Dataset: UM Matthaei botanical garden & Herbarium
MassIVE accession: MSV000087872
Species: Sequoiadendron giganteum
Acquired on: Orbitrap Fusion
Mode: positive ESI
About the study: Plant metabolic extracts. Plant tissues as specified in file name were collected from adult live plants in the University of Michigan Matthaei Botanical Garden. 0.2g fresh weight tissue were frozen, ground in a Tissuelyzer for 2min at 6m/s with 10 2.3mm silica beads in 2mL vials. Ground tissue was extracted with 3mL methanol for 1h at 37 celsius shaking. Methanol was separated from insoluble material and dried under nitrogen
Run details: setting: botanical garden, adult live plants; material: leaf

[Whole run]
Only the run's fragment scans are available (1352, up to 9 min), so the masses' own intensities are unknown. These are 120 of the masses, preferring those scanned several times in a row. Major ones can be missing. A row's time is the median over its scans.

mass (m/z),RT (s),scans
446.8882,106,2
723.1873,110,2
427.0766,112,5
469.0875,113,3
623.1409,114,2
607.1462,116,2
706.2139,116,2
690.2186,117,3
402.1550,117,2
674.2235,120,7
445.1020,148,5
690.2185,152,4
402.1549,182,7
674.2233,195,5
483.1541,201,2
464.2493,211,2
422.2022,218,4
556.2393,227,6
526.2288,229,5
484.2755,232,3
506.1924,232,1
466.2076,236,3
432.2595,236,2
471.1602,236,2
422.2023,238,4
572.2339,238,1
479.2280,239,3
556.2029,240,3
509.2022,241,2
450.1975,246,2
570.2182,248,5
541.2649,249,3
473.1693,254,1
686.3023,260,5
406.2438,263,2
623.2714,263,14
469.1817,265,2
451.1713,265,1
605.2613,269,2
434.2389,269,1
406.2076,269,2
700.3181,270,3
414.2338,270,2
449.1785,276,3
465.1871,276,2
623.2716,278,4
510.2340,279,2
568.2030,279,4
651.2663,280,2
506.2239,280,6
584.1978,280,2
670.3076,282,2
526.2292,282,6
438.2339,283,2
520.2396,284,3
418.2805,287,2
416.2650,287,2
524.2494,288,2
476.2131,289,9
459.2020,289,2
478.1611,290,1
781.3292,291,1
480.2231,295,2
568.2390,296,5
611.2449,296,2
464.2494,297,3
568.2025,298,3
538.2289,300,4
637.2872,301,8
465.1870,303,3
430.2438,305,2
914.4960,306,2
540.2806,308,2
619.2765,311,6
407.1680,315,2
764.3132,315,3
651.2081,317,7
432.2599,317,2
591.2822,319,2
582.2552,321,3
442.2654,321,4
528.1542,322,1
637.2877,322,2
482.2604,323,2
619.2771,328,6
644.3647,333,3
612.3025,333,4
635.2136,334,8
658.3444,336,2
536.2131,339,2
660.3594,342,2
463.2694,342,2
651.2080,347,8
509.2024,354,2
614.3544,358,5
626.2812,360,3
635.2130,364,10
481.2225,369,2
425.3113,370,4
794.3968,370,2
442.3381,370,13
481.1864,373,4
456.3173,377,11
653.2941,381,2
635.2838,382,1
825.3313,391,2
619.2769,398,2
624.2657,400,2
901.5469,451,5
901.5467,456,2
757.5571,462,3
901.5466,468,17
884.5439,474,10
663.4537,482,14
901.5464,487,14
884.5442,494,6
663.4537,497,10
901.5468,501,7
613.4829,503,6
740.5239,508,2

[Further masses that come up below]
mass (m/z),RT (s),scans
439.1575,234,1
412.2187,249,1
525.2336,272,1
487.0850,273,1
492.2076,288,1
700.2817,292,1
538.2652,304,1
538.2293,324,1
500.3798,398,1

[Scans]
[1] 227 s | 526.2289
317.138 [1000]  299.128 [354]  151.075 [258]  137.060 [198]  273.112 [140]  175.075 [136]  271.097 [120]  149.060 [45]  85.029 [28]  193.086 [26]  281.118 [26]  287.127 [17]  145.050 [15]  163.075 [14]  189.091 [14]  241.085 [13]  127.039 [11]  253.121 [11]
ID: Tentatively 4,7'-Epoxy-3'-methoxy-4',5,9,9'-lignanetetrol 9'-glucoside, COc1cc(C2Oc3c(O)cc(CCCO)cc3C2COC2OC(CO)C(O)C(O)C2O)ccc1O or a related isomer (C25H32O11, [M+NH4]+). Likely class: 2-arylbenzofuran flavonoids.
Peak assignments: m/z 317.138 C18H21O5+ | m/z 299.128 C18H19O4+ | m/z 273.112 C16H17O4+ | m/z 271.097 C16H15O4+ | m/z 175.075 C11H11O2+ | m/z 151.075 C9H11O2+ | m/z 149.060 C9H9O2+ | m/z 137.060 C8H9O2+
Possible structures for C25H32O11 [M+NH4]+ (probability): 4,7'-Epoxy-3'-methoxy-4',5,9,9'-lignanetetrol 9'-glucoside, COc1cc(C2Oc3c(O)cc(CCCO)cc3C2COC2OC(CO)C(O)C(O)C2O)ccc1O (0.28) | Massonianoside D, COc1cc(C2Oc3c(O)cc(CCCO)cc3C2CO)ccc1OC1OC(CO)C(O)C(O)C1O (0.04) | something else (0.68)

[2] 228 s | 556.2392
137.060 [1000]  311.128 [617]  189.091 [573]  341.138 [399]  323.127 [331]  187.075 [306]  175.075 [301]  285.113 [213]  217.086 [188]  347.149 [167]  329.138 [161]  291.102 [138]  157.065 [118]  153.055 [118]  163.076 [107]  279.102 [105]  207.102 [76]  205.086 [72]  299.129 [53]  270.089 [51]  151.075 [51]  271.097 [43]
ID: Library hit: COc1cc(C(O)C2COC(c3ccc(OC4OC(CO)C(O)C(O)C4O)c(OC)c3)C2CO)ccc1O; C26H34O12; [M+NH4]+. Regioisomers cannot be ruled out by MS2. Compound class: Lignan glycosides.
Peak assignments: m/z 291.102 C19H15O3+ | m/z 279.102 C18H15O3+ | m/z 271.097 C16H15O4+ | m/z 217.086 C13H13O3+ | m/z 207.102 C12H15O3+ | m/z 205.086 C12H13O3+ | m/z 189.091 C12H13O2+ | m/z 187.075 C12H11O2+ | m/z 175.075 C11H11O2+ | m/z 163.076 C10H11O2+ | m/z 157.065 C11H9O+ | m/z 153.055 C8H9O3+ | m/z 137.060 C8H9O2+

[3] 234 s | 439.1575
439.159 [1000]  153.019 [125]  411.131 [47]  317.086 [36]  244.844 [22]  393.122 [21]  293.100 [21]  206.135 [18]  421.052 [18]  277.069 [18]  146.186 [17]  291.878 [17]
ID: Tentatively CC1OC(OC2C(OCc3ccccc3)OC(CO)C(O)C2O)C(O)C(O)C1O or a related isomer (C19H28O10, [M+Na]+). Likely class: Organooxygen compounds. Another ion of the same compound would help confirm this.
Peak assignments: m/z 439.159 C19H28NaO10+ (precursor) | m/z 317.086 C11H18NaO9+ (loss of C8H10O) | m/z 293.100 C13H18NaO6+ (loss of C6H10O4) | m/z 277.069 C12H14NaO6+ (loss of C7H14O4) | m/z 153.019 C7H5O4+

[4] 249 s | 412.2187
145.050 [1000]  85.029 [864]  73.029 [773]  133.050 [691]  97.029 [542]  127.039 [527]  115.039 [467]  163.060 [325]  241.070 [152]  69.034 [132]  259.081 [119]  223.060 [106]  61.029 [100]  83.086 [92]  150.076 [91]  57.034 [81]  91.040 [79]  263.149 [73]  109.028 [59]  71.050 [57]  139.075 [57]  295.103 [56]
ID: [M+NH4]+ of 3-Hexenylvicianoside (C17H30O10); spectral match. CCC=CCCOC1OC(COC2OCC(O)C(O)C2O)C(O)C(O)C1O Stereochemistry is not determined. Class: Lipids and lipid-like molecules / Fatty Acyls.
Peak assignments: m/z 295.103 C11H19O9+ (loss of C6H15NO) | m/z 263.149 C12H23O6+ (loss of C5H11NO4) | m/z 223.060 C11H11O5+ | m/z 163.060 C6H11O5+ | m/z 150.076 C5H12NO4+ | m/z 145.050 C6H9O4+ | m/z 139.075 C8H11O2+ | m/z 133.050 C5H9O4+ | m/z 127.039 C6H7O3+ | m/z 115.039 C5H7O3+ | m/z 109.028 C6H5O2+ | m/z 97.029 C5H5O2+ | m/z 91.040 C3H7O3+ | m/z 85.029 C4H5O2+ | m/z 83.086 C6H11+ | m/z 73.029 C3H5O2+ | m/z 71.050 C4H7O+ | m/z 69.034 C4H5O+ | m/z 61.029 C2H5O2+ | m/z 57.034 C3H5O+

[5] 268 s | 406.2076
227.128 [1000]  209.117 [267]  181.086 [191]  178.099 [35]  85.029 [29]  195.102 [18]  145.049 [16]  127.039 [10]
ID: Tentatively COc1cc(CCCOC2OC(CO)C(O)C(O)C2O)cc(OC)c1OC or a related isomer (C18H28O9, [M+NH4]+). Likely class: Fatty Acyls.
Peak assignments: m/z 227.128 C12H19O4+ (loss of C6H13NO5) | m/z 209.117 C12H17O3+ (loss of C6H15NO6) | m/z 181.086 C10H13O3+

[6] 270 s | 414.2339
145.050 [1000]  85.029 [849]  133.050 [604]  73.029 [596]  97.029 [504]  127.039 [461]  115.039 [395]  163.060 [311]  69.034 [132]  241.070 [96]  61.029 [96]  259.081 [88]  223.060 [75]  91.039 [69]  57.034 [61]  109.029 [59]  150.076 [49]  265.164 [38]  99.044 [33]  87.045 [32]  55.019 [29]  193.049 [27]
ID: Tentatively hexyl 6-O-pentopyranosylhexopyranoside, CCCCCCOC1OC(COC2OCC(O)C(O)C2O)C(O)C(O)C1O or a related isomer (C17H32O10, [M+NH4]+). Likely class: Fatty Acyls.
Peak assignments: m/z 223.060 C11H11O5+ | m/z 163.060 C6H11O5+ | m/z 150.076 C5H12NO4+ | m/z 145.050 C6H9O4+ | m/z 133.050 C5H9O4+ | m/z 127.039 C6H7O3+ | m/z 115.039 C5H7O3+ | m/z 109.029 C6H5O2+ | m/z 97.029 C5H5O2+ | m/z 91.039 C3H7O3+ | m/z 85.029 C4H5O2+ | m/z 73.029 C3H5O2+ | m/z 69.034 C4H5O+ | m/z 61.029 C2H5O2+ | m/z 57.034 C3H5O+
Possible structures for C17H32O10 [M+NH4]+ (probability): hexyl 6-O-pentopyranosylhexopyranoside, CCCCCCOC1OC(COC2OCC(O)C(O)C2O)C(O)C(O)C1O (0.42) | 1-Hexanol arabinosylglucoside, CCCCCCOC1OC(COC2OC(CO)C(O)C2O)C(O)C(O)C1O (0.09) | something else (0.49)

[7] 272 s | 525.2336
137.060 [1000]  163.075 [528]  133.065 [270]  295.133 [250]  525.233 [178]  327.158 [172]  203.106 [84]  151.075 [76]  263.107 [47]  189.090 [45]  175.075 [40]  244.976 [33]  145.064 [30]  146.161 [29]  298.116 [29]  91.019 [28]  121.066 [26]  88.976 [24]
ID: Tentatively Secoisolariciresinol monoglucoside, COc1cc(CC(CO)C(COC2OC(CO)C(O)C(O)C2O)Cc2ccc(O)c(OC)c2)ccc1O or a related isomer (C26H36O11, [M+H]+).
Peak assignments: m/z 525.233 C26H37O11+ (precursor) | m/z 263.107 C18H15O2+ | m/z 203.106 C13H15O2+ | m/z 189.090 C12H13O2+ | m/z 163.075 C10H11O2+ | m/z 151.075 C9H11O2+ | m/z 137.060 C8H9O2+ | m/z 133.065 C9H9O+
Possible structures for C26H36O11 [M+H]+ (probability): Secoisolariciresinol monoglucoside, COc1cc(CC(CO)C(COC2OC(CO)C(O)C(O)C2O)Cc2ccc(O)c(OC)c2)ccc1O (0.27) | something else (0.73)

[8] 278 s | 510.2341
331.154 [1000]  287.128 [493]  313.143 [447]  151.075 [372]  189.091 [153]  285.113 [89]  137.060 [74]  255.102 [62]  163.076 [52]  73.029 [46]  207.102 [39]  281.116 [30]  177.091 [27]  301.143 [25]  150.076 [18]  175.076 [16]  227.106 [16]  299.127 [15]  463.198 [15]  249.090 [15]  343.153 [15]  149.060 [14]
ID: Tentatively COc1cc(C2Oc3c(OC)cc(CCCO)cc3C2COC2OCC(O)C(O)C2O)ccc1O or a related isomer (C25H32O10, [M+NH4]+). Likely class: 2-arylbenzofuran flavonoids.
Peak assignments: m/z 331.154 C19H23O5+ (loss of C6H13NO5) | m/z 313.143 C19H21O4+ (loss of C6H15NO6) | m/z 287.128 C17H19O4+ | m/z 285.113 C17H17O4+ | m/z 255.102 C16H15O3+ | m/z 189.091 C12H13O2+ | m/z 163.076 C10H11O2+ | m/z 151.075 C9H11O2+ | m/z 137.060 C8H9O2+ | m/z 73.029 C3H5O2+
Possible structures for C25H32O10 [M+NH4]+ (probability): COc1cc(C2Oc3c(OC)cc(CCCO)cc3C2COC2OCC(O)C(O)C2O)ccc1O (0.09) | COc1cc(C2Oc3c(OC)cc(CCCO)cc3C2COC2OC(CO)C(O)C2O)ccc1O (0.03) | something else (0.88)

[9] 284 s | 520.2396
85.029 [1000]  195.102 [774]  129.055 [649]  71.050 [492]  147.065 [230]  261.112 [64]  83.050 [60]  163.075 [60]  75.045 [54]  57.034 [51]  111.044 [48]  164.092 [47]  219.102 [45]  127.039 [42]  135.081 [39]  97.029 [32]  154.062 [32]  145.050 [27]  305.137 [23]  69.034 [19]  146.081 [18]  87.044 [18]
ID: Tentatively C=CCc1cc(OC)c(OC2OC(COC3OC(C)C(O)C(O)C3O)C(O)C(O)C2O)c(OC)c1 or a related isomer (C23H34O12, [M+NH4]+). Likely class: Organooxygen compounds.
Peak assignments: m/z 261.112 C15H17O4+ | m/z 219.102 C13H15O3+ | m/z 195.102 C11H15O3+ | m/z 164.092 C6H14NO4+ | m/z 163.075 C10H11O2+ | m/z 147.065 C6H11O4+ | m/z 129.055 C6H9O3+ | m/z 127.039 C6H7O3+ | m/z 111.044 C6H7O2+ | m/z 85.029 C4H5O2+ | m/z 83.050 C5H7O+ | m/z 75.045 C3H7O2+ | m/z 71.050 C4H7O+ | m/z 57.034 C3H5O+
Possible structures for C23H34O12 [M+NH4]+ (probability): C=CCc1cc(OC)c(OC2OC(COC3OC(C)C(O)C(O)C3O)C(O)C(O)C2O)c(OC)c1 (0.38) | something else (0.62)

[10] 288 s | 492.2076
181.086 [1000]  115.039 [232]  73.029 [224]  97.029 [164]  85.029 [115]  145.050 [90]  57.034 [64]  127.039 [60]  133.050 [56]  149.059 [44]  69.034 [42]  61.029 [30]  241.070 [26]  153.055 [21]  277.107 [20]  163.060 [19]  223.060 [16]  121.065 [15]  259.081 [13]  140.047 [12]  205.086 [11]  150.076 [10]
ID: Tentatively C=CCc1cc(OC)c(O)c(OC2OC(COC3OCC(O)(CO)C3O)C(O)C(O)C2O)c1 or a related isomer (C21H30O12, [M+NH4]+). Likely class: Organooxygen compounds.
Peak assignments: m/z 181.086 C10H13O3+ | m/z 149.059 C9H9O2+ | m/z 145.050 C6H9O4+ | m/z 133.050 C5H9O4+ | m/z 127.039 C6H7O3+ | m/z 115.039 C5H7O3+ | m/z 97.029 C5H5O2+ | m/z 85.029 C4H5O2+ | m/z 73.029 C3H5O2+ | m/z 69.034 C4H5O+ | m/z 57.034 C3H5O+

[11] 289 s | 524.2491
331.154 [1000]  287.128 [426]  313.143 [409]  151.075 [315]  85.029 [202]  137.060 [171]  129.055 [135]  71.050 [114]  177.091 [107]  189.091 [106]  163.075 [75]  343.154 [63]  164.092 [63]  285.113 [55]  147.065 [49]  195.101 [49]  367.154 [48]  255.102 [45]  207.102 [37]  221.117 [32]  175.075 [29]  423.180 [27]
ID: [M+NH4]+ of C26H34O10. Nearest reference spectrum Icariside E4, COc1cc(C2Oc3c(OC)cc(CCCO)cc3C2CO)ccc1OC1OC(C)C(O)C(O)C1O; the fit is partial, so an isomer is as likely.
Peak assignments: m/z 423.180 C25H27O6+ | m/z 343.154 C20H23O5+ (loss of C6H15NO5) | m/z 331.154 C19H23O5+ (loss of C7H15NO5) | m/z 313.143 C19H21O4+ | m/z 287.128 C17H19O4+ | m/z 221.117 C13H17O3+ | m/z 207.102 C12H15O3+ | m/z 195.101 C11H15O3+ | m/z 177.091 C11H13O2+ | m/z 175.075 C11H11O2+ | m/z 164.092 C6H14NO4+ | m/z 163.075 C10H11O2+ | m/z 151.075 C9H11O2+ | m/z 147.065 C6H11O4+ | m/z 137.060 C8H9O2+ | m/z 129.055 C6H9O3+ | m/z 85.029 C4H5O2+ | m/z 71.050 C4H7O+

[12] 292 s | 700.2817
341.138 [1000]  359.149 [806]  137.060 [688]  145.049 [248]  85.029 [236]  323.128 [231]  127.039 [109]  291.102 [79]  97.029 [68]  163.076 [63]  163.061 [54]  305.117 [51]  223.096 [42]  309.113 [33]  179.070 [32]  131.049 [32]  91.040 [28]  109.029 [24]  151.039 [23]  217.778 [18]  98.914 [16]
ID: Tentatively Matairesinol 4'-O-beta-gentiobioside, COc1cc(CC2COC(=O)C2Cc2ccc(OC3OC(COC4OC(CO)C(O)C(O)C4O)C(O)C(O)C3O)c(OC)c2)ccc1O or a related isomer (C32H42O16, [M+NH4]+).
Peak assignments: m/z 359.149 C20H23O6+ | m/z 341.138 C20H21O5+ | m/z 323.128 C20H19O4+ | m/z 305.117 C20H17O3+ | m/z 291.102 C19H15O3+ | m/z 223.096 C12H15O4+ | m/z 163.076 C10H11O2+ | m/z 163.061 C6H11O5+ | m/z 145.049 C6H9O4+ | m/z 137.060 C8H9O2+ | m/z 127.039 C6H7O3+ | m/z 97.029 C5H5O2+ | m/z 85.029 C4H5O2+
Possible structures for C32H42O16 [M+NH4]+ (probability): Matairesinol 4'-O-beta-gentiobioside, COc1cc(CC2COC(=O)C2Cc2ccc(OC3OC(COC4OC(CO)C(O)C(O)C4O)C(O)C(O)C3O)c(OC)c2)ccc1O (0.18) | COc1cc(CC2COC(=O)C2Cc2ccc(OC3OC(CO)C(O)C(O)C3O)c(OC)c2)ccc1OC1OC(CO)C(O)C(O)C1O (0.05) | something else (0.77)

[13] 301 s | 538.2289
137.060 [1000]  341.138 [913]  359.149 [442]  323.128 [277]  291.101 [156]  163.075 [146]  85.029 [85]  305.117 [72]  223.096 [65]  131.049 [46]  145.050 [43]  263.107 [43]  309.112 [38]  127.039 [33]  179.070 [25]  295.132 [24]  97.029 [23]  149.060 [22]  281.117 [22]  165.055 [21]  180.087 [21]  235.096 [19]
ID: Tentatively Matairesinoside, COc1cc(CC2COC(=O)C2Cc2ccc(OC3OC(CO)C(O)C(O)C3O)c(OC)c2)ccc1O or a related isomer (C26H32O11, [M+NH4]+).
Peak assignments: m/z 359.149 C20H23O6+ (loss of C6H13NO5) | m/z 341.138 C20H21O5+ (loss of C6H15NO6) | m/z 291.101 C19H15O3+ | m/z 263.107 C18H15O2+ | m/z 223.096 C12H15O4+ | m/z 163.075 C10H11O2+ | m/z 145.050 C6H9O4+ | m/z 137.060 C8H9O2+ | m/z 131.049 C9H7O+ | m/z 85.029 C4H5O2+

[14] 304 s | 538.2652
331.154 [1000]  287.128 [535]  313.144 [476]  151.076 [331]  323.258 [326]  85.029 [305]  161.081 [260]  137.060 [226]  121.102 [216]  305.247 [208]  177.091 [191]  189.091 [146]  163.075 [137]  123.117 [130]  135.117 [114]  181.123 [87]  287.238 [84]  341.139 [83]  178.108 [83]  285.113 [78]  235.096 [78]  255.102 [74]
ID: Tentatively COc1cc(C2Oc3c(OC)cc(CCCO)cc3C2CO)ccc1OC1OC(C)C(O)C(OC)C1O or a related isomer (C27H36O10, [M+NH4]+). Likely class: 2-arylbenzofuran flavonoids.
Peak assignments: m/z 331.154 C19H23O5+ | m/z 323.258 C20H35O3+ | m/z 313.144 C19H21O4+ | m/z 305.247 C20H33O2+ | m/z 287.238 C20H31O+ | m/z 287.128 C17H19O4+ | m/z 285.113 C17H17O4+ | m/z 255.102 C16H15O3+ | m/z 189.091 C12H13O2+ | m/z 181.123 C11H17O2+ | m/z 178.108 C7H16NO4+ | m/z 177.091 C11H13O2+ | m/z 163.075 C10H11O2+ | m/z 161.081 C7H13O4+ | m/z 151.076 C9H11O2+ | m/z 137.060 C8H9O2+ | m/z 135.117 C10H15+ | m/z 123.117 C9H15+ | m/z 121.102 C9H13+ | m/z 85.029 C4H5O2+

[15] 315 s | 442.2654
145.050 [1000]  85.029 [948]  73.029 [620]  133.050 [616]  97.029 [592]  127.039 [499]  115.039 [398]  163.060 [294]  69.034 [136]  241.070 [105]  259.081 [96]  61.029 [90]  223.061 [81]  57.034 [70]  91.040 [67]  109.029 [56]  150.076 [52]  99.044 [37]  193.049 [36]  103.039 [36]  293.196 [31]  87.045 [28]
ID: Putatively 2-octoxy-6-[[(2S,3R,4S,5R)-3,4,5-trihydroxyoxan-2-yl]oxymethyl]oxane-3,4,5-triol (C19H36O10, [M+NH4]+): C1(O)C(OCC2OC(OCCCCCCCC)C(O)C(O)C2O)OCC(O)C1O Regioisomers cannot be ruled out by MS2.
Peak assignments: m/z 241.070 C11H13O6+ | m/z 223.061 C11H11O5+ | m/z 163.060 C6H11O5+ | m/z 150.076 C5H12NO4+ | m/z 145.050 C6H9O4+ | m/z 133.050 C5H9O4+ | m/z 127.039 C6H7O3+ | m/z 115.039 C5H7O3+ | m/z 109.029 C6H5O2+ | m/z 103.039 C4H7O3+ | m/z 99.044 C5H7O2+ | m/z 97.029 C5H5O2+ | m/z 91.040 C3H7O3+ | m/z 87.045 C4H7O2+ | m/z 85.029 C4H5O2+ | m/z 73.029 C3H5O2+ | m/z 69.034 C4H5O+ | m/z 61.029 C2H5O2+ | m/z 57.034 C3H5O+

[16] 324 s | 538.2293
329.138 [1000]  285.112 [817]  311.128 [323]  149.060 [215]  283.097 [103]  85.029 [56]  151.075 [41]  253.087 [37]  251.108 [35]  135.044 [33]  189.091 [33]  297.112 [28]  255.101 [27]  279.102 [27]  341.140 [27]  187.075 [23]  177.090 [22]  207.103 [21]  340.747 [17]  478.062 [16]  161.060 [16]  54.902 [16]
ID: Tentatively COc1cc(CCCO)cc2c1OC(c1ccc3c(c1)OCO3)C2COC1OC(CO)C(O)C(O)C1O or a related isomer (C26H32O11, [M+NH4]+). Likely class: 2-arylbenzofuran flavonoids.
Peak assignments: m/z 329.138 C19H21O5+ | m/z 311.128 C19H19O4+ | m/z 285.112 C17H17O4+ | m/z 283.097 C17H15O4+ | m/z 151.075 C9H11O2+ | m/z 149.060 C9H9O2+ | m/z 85.029 C4H5O2+
Possible structures for C26H32O11 [M+NH4]+ (probability): COc1cc(CCCO)cc2c1OC(c1ccc3c(c1)OCO3)C2COC1OC(CO)C(O)C(O)C1O (0.32) | something else (0.68)

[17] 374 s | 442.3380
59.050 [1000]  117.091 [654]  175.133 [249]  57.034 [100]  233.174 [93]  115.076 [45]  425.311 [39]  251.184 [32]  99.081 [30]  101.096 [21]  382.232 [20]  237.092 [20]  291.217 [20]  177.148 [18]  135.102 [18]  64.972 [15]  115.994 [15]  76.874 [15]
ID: [M+NH4]+ of C21H44O8, probably PPG (7), CC(O)COC(C)COC(C)COC(C)COC(C)COC(C)COC(C)CO. Likely class: Organooxygen compounds.
Peak assignments: m/z 175.133 C9H19O3+ | m/z 117.091 C6H13O2+ | m/z 115.076 C6H11O2+ | m/z 59.050 C3H7O+ | m/z 57.034 C3H5O+
Possible structures for C21H44O8 [M+NH4]+ (probability): PPG (7), CC(O)COC(C)COC(C)COC(C)COC(C)COC(C)COC(C)CO (0.86) | CC(O)COCC(C)OCC(C)OCC(C)OCC(C)OCC(C)OCC(C)O (0.03) | something else (0.11)

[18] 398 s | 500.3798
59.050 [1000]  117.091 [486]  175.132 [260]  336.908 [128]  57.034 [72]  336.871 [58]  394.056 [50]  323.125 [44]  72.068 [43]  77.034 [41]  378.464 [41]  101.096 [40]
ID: [M+NH4]+ of C24H50O9, probably PPG (8), CC(O)COC(C)COC(C)COC(C)COC(C)COC(C)COC(C)COC(C)CO. Likely class: Organooxygen compounds.
Peak assignments: m/z 175.132 C9H19O3+ | m/z 117.091 C6H13O2+ | m/z 59.050 C3H7O+ | m/z 57.034 C3H5O+
Possible structures for C24H50O9 [M+NH4]+ (probability): PPG (8), CC(O)COC(C)COC(C)COC(C)COC(C)COC(C)COC(C)COC(C)CO (0.71) | CC(O)COC(C)COC(C)COC(C)COCC(C)OCC(C)OCC(C)OCC(C)O (0.06) | something else (0.23)

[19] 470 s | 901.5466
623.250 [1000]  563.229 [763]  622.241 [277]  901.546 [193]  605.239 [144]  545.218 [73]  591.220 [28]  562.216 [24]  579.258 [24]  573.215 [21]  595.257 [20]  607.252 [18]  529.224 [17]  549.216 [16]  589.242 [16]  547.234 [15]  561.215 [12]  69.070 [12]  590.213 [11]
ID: Tentatively C=CC1=C(C)C2=NC1=CC1=NC(=C(CC)C1=CO)C=c1[nH]c3c(c1C)C(=O)C(O)(C(=O)OC)C=3C1=NC(=C2)C(C)C1CCC(=O)OCC=C(C)CCCC(C)CCCC(C)CCCC(C)C or a related isomer (C55H72N4O7, [M+H]+).
Peak assignments: m/z 901.546 C55H73N4O7+ (precursor) | m/z 623.250 C35H35N4O7+ | m/z 622.241 C35H34N4O7+• | m/z 605.239 C35H33N4O6+ | m/z 563.229 C33H31N4O5+ | m/z 545.218 C33H29N4O4+

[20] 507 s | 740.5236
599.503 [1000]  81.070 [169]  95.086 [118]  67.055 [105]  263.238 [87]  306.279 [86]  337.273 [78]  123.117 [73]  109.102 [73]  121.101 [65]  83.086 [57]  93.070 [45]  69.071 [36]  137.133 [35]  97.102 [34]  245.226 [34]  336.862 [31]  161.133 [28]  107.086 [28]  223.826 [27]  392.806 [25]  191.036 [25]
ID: phosphatidylethanolamine; PE 36:4; C41H74NO8P; [M+H]+.
Peak assignments: m/z 599.503 C39H67O4+ (loss of C2H8NO4P) | m/z 337.273 C21H37O3+ | m/z 306.279 C20H36NO+ | m/z 263.238 C18H31O+ | m/z 123.117 C9H15+ | m/z 121.101 C9H13+ | m/z 109.102 C8H13+ | m/z 95.086 C7H11+ | m/z 93.070 C7H9+ | m/z 83.086 C6H11+ | m/z 81.070 C6H9+ | m/z 67.055 C5H7+

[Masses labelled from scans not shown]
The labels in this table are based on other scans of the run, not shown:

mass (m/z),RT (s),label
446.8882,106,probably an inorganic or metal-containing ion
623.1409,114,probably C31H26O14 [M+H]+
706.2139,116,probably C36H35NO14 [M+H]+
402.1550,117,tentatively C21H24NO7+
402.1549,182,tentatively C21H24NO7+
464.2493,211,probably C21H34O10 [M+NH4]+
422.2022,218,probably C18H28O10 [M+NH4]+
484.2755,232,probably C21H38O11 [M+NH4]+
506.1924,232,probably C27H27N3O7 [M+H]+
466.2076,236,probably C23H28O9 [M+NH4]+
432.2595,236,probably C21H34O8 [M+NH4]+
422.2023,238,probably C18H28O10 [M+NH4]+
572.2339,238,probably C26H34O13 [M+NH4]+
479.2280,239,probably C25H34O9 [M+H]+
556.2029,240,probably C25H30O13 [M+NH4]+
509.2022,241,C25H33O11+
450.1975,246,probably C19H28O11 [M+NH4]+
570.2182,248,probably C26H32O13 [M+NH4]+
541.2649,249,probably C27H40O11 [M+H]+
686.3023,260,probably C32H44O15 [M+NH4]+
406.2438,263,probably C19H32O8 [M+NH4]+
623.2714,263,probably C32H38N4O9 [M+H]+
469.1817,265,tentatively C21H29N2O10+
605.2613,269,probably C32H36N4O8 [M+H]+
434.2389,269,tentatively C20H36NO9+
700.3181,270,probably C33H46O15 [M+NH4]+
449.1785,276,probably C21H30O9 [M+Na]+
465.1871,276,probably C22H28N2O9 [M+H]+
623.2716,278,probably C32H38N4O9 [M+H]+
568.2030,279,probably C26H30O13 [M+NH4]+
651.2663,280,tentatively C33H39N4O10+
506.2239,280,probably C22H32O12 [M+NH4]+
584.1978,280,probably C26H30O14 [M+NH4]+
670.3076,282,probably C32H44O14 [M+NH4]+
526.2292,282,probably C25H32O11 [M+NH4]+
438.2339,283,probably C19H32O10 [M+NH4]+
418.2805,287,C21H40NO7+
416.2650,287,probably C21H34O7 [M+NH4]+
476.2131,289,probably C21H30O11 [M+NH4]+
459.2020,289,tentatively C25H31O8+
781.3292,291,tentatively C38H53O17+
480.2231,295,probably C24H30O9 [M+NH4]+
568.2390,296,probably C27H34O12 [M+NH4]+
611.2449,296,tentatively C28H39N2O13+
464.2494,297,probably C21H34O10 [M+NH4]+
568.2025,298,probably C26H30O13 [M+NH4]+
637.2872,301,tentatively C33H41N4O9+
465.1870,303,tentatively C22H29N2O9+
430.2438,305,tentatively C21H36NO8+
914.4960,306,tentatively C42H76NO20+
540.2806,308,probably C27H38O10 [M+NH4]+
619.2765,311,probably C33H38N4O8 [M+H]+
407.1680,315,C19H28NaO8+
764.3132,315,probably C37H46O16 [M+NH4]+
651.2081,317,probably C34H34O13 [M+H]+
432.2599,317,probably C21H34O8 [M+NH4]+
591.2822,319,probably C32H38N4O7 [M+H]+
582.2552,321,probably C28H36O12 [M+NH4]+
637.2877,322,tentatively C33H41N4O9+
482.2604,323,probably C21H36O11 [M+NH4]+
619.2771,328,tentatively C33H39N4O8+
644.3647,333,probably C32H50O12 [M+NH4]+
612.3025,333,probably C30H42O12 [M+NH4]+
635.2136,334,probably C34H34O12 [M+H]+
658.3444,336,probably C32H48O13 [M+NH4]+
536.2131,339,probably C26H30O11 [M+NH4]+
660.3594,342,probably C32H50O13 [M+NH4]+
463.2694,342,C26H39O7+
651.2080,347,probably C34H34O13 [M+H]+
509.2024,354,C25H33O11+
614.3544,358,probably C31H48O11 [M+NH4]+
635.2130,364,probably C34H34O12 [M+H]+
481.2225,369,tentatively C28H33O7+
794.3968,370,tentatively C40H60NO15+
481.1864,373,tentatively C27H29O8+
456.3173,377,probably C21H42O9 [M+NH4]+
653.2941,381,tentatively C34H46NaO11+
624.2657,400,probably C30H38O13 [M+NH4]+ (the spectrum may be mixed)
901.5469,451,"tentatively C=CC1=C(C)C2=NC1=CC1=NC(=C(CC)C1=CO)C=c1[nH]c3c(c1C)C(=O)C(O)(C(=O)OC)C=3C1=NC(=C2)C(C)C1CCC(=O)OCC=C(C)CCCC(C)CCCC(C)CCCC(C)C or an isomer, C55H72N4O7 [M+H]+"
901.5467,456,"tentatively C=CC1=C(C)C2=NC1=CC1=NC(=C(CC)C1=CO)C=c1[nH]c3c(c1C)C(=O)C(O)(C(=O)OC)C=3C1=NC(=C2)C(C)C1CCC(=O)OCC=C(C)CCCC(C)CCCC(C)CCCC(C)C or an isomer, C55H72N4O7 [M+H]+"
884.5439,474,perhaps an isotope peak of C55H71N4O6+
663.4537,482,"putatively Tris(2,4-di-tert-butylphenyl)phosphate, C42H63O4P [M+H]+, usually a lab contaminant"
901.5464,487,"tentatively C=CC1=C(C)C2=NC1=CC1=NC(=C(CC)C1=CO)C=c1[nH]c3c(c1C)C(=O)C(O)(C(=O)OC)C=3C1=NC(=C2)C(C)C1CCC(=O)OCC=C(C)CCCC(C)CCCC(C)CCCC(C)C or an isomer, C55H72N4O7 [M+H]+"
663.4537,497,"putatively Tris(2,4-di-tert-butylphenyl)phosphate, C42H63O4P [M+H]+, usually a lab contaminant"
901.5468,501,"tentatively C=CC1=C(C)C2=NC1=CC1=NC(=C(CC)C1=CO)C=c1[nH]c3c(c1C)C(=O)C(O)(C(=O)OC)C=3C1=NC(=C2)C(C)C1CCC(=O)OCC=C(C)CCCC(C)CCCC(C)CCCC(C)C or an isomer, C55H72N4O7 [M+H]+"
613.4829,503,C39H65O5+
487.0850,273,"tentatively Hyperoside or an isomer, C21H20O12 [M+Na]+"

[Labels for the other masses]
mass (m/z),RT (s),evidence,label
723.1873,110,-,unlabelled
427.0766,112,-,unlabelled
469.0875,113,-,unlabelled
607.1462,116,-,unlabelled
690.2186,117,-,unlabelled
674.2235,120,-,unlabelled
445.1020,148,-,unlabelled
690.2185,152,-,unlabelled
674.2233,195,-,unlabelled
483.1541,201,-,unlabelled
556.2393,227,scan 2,"putatively COc1cc(C(O)C2COC(c3ccc(OC4OC(CO)C(O)C(O)C4O)c(OC)c3)C2CO)ccc1O or an isomer, C26H34O12 [M+NH4]+"
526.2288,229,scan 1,"tentatively 4,7'-Epoxy-3'-methoxy-4',5,9,9'-lignanetetrol 9'-glucoside or an isomer, C25H32O11 [M+NH4]+"
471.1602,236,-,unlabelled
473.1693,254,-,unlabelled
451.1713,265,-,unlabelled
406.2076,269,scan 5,"tentatively COc1cc(CCCOC2OC(CO)C(O)C(O)C2O)cc(OC)c1OC or an isomer, C18H28O9 [M+NH4]+"
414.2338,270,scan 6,"tentatively hexyl 6-O-pentopyranosylhexopyranoside or an isomer, C17H32O10 [M+NH4]+"
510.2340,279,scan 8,"tentatively COc1cc(C2Oc3c(OC)cc(CCCO)cc3C2COC2OCC(O)C(O)C2O)ccc1O or an isomer, C25H32O10 [M+NH4]+"
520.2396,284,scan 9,"tentatively C=CCc1cc(OC)c(OC2OC(COC3OC(C)C(O)C(O)C3O)C(O)C(O)C2O)c(OC)c1 or an isomer, C23H34O12 [M+NH4]+"
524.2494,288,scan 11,"tentatively Icariside E4 or an isomer, C26H34O10 [M+NH4]+"
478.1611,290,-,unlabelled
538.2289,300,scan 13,"tentatively Matairesinoside or an isomer, C26H32O11 [M+NH4]+"
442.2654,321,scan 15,"putatively 2-octoxy-6-[[(2S,3R,4S,5R)-3,4,5-trihydroxyoxan-2-yl]oxymethyl]oxane-3,4,5-triol or an isomer, C19H36O10 [M+NH4]+"
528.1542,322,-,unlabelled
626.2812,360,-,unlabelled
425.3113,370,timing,"probably [M+H]+ of the molecule that gives 442.3381 (likely PPG (7)), usually a lab contaminant"
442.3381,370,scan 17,"likely PPG (7), C21H44O8 [M+NH4]+, usually a lab contaminant"
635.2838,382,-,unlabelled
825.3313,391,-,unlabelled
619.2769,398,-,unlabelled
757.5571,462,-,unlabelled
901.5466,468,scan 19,"tentatively C=CC1=C(C)C2=NC1=CC1=NC(=C(CC)C1=CO)C=c1[nH]c3c(c1C)C(=O)C(O)(C(=O)OC)C=3C1=NC(=C2)C(C)C1CCC(=O)OCC=C(C)CCCC(C)CCCC(C)CCCC(C)C or an isomer, C55H72N4O7 [M+H]+"
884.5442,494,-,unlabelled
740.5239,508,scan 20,"PE 36:4, C41H74NO8P [M+H]+"
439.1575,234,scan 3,"tentatively CC1OC(OC2C(OCc3ccccc3)OC(CO)C(O)C2O)C(O)C(O)C1O or an isomer, C19H28O10 [M+Na]+"
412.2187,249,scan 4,"putatively 3-Hexenylvicianoside or an isomer, C17H30O10 [M+NH4]+"
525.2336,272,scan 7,"tentatively Secoisolariciresinol monoglucoside or an isomer, C26H36O11 [M+H]+"
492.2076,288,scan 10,"tentatively C=CCc1cc(OC)c(O)c(OC2OC(COC3OCC(O)(CO)C3O)C(O)C(O)C2O)c1 or an isomer, C21H30O12 [M+NH4]+"
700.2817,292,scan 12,"tentatively Matairesinol 4'-O-beta-gentiobioside or an isomer, C32H42O16 [M+NH4]+"
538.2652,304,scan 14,"tentatively COc1cc(C2Oc3c(OC)cc(CCCO)cc3C2CO)ccc1OC1OC(C)C(O)C(OC)C1O or an isomer, C27H36O10 [M+NH4]+"
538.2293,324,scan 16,"tentatively COc1cc(CCCO)cc2c1OC(c1ccc3c(c1)OCO3)C2COC1OC(CO)C(O)C(O)C1O or an isomer, C26H32O11 [M+NH4]+"
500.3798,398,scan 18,"likely PPG (8), C24H50O9 [M+NH4]+, usually a lab contaminant"

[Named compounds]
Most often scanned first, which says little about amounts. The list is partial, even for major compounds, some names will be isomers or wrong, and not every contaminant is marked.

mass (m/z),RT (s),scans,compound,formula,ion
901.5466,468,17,tentatively C=CC1=C(C)C2=NC1=CC1=NC(=C(CC)C1=CO)C=c1[nH]c3c(c1C)C(=O)C(O)(C(=O)OC)C=3C1=NC(=C2)C(C)C1CCC(=O)OCC=C(C)CCCC(C)CCCC(C)CCCC(C)C or an isomer,C55H72N4O7,[M+H]+
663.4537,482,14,"putatively Tris(2,4-di-tert-butylphenyl)phosphate, usually a lab contaminant",C42H63O4P,[M+H]+
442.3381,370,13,"likely PPG (7), usually a lab contaminant",C21H44O8,[M+NH4]+
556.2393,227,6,putatively COc1cc(C(O)C2COC(c3ccc(OC4OC(CO)C(O)C(O)C4O)c(OC)c3)C2CO)ccc1O or an isomer,C26H34O12,[M+NH4]+
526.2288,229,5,"tentatively 4,7'-Epoxy-3'-methoxy-4',5,9,9'-lignanetetrol 9'-glucoside or an isomer",C25H32O11,[M+NH4]+
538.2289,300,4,tentatively Matairesinoside or an isomer,C26H32O11,[M+NH4]+
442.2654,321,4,"putatively 2-octoxy-6-[[(2S,3R,4S,5R)-3,4,5-trihydroxyoxan-2-yl]oxymethyl]oxane-3,4,5-triol or an isomer",C19H36O10,[M+NH4]+
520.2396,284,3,tentatively C=CCc1cc(OC)c(OC2OC(COC3OC(C)C(O)C(O)C3O)C(O)C(O)C2O)c(OC)c1 or an isomer,C23H34O12,[M+NH4]+
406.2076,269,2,tentatively COc1cc(CCCOC2OC(CO)C(O)C(O)C2O)cc(OC)c1OC or an isomer,C18H28O9,[M+NH4]+
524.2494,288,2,tentatively Icariside E4 or an isomer,C26H34O10,[M+NH4]+
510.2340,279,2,tentatively COc1cc(C2Oc3c(OC)cc(CCCO)cc3C2COC2OCC(O)C(O)C2O)ccc1O or an isomer,C25H32O10,[M+NH4]+
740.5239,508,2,PE 36:4,C41H74NO8P,[M+H]+
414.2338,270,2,tentatively hexyl 6-O-pentopyranosylhexopyranoside or an isomer,C17H32O10,[M+NH4]+
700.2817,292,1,tentatively Matairesinol 4'-O-beta-gentiobioside or an isomer,C32H42O16,[M+NH4]+
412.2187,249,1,putatively 3-Hexenylvicianoside or an isomer,C17H30O10,[M+NH4]+
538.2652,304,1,tentatively COc1cc(C2Oc3c(OC)cc(CCCO)cc3C2CO)ccc1OC1OC(C)C(O)C(OC)C1O or an isomer,C27H36O10,[M+NH4]+
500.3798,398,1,"likely PPG (8), usually a lab contaminant",C24H50O9,[M+NH4]+
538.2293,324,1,tentatively COc1cc(CCCO)cc2c1OC(c1ccc3c(c1)OCO3)C2COC1OC(CO)C(O)C(O)C1O or an isomer,C26H32O11,[M+NH4]+
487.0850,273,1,tentatively Hyperoside or an isomer,C21H20O12,[M+Na]+
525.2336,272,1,tentatively Secoisolariciresinol monoglucoside or an isomer,C26H36O11,[M+H]+
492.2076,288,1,tentatively C=CCc1cc(OC)c(O)c(OC2OC(COC3OCC(O)(CO)C3O)C(O)C(O)C2O)c1 or an isomer,C21H30O12,[M+NH4]+
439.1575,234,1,tentatively CC1OC(OC2C(OCc3ccccc3)OC(CO)C(O)C2O)C(O)C(O)C1O or an isomer,C19H28O10,[M+Na]+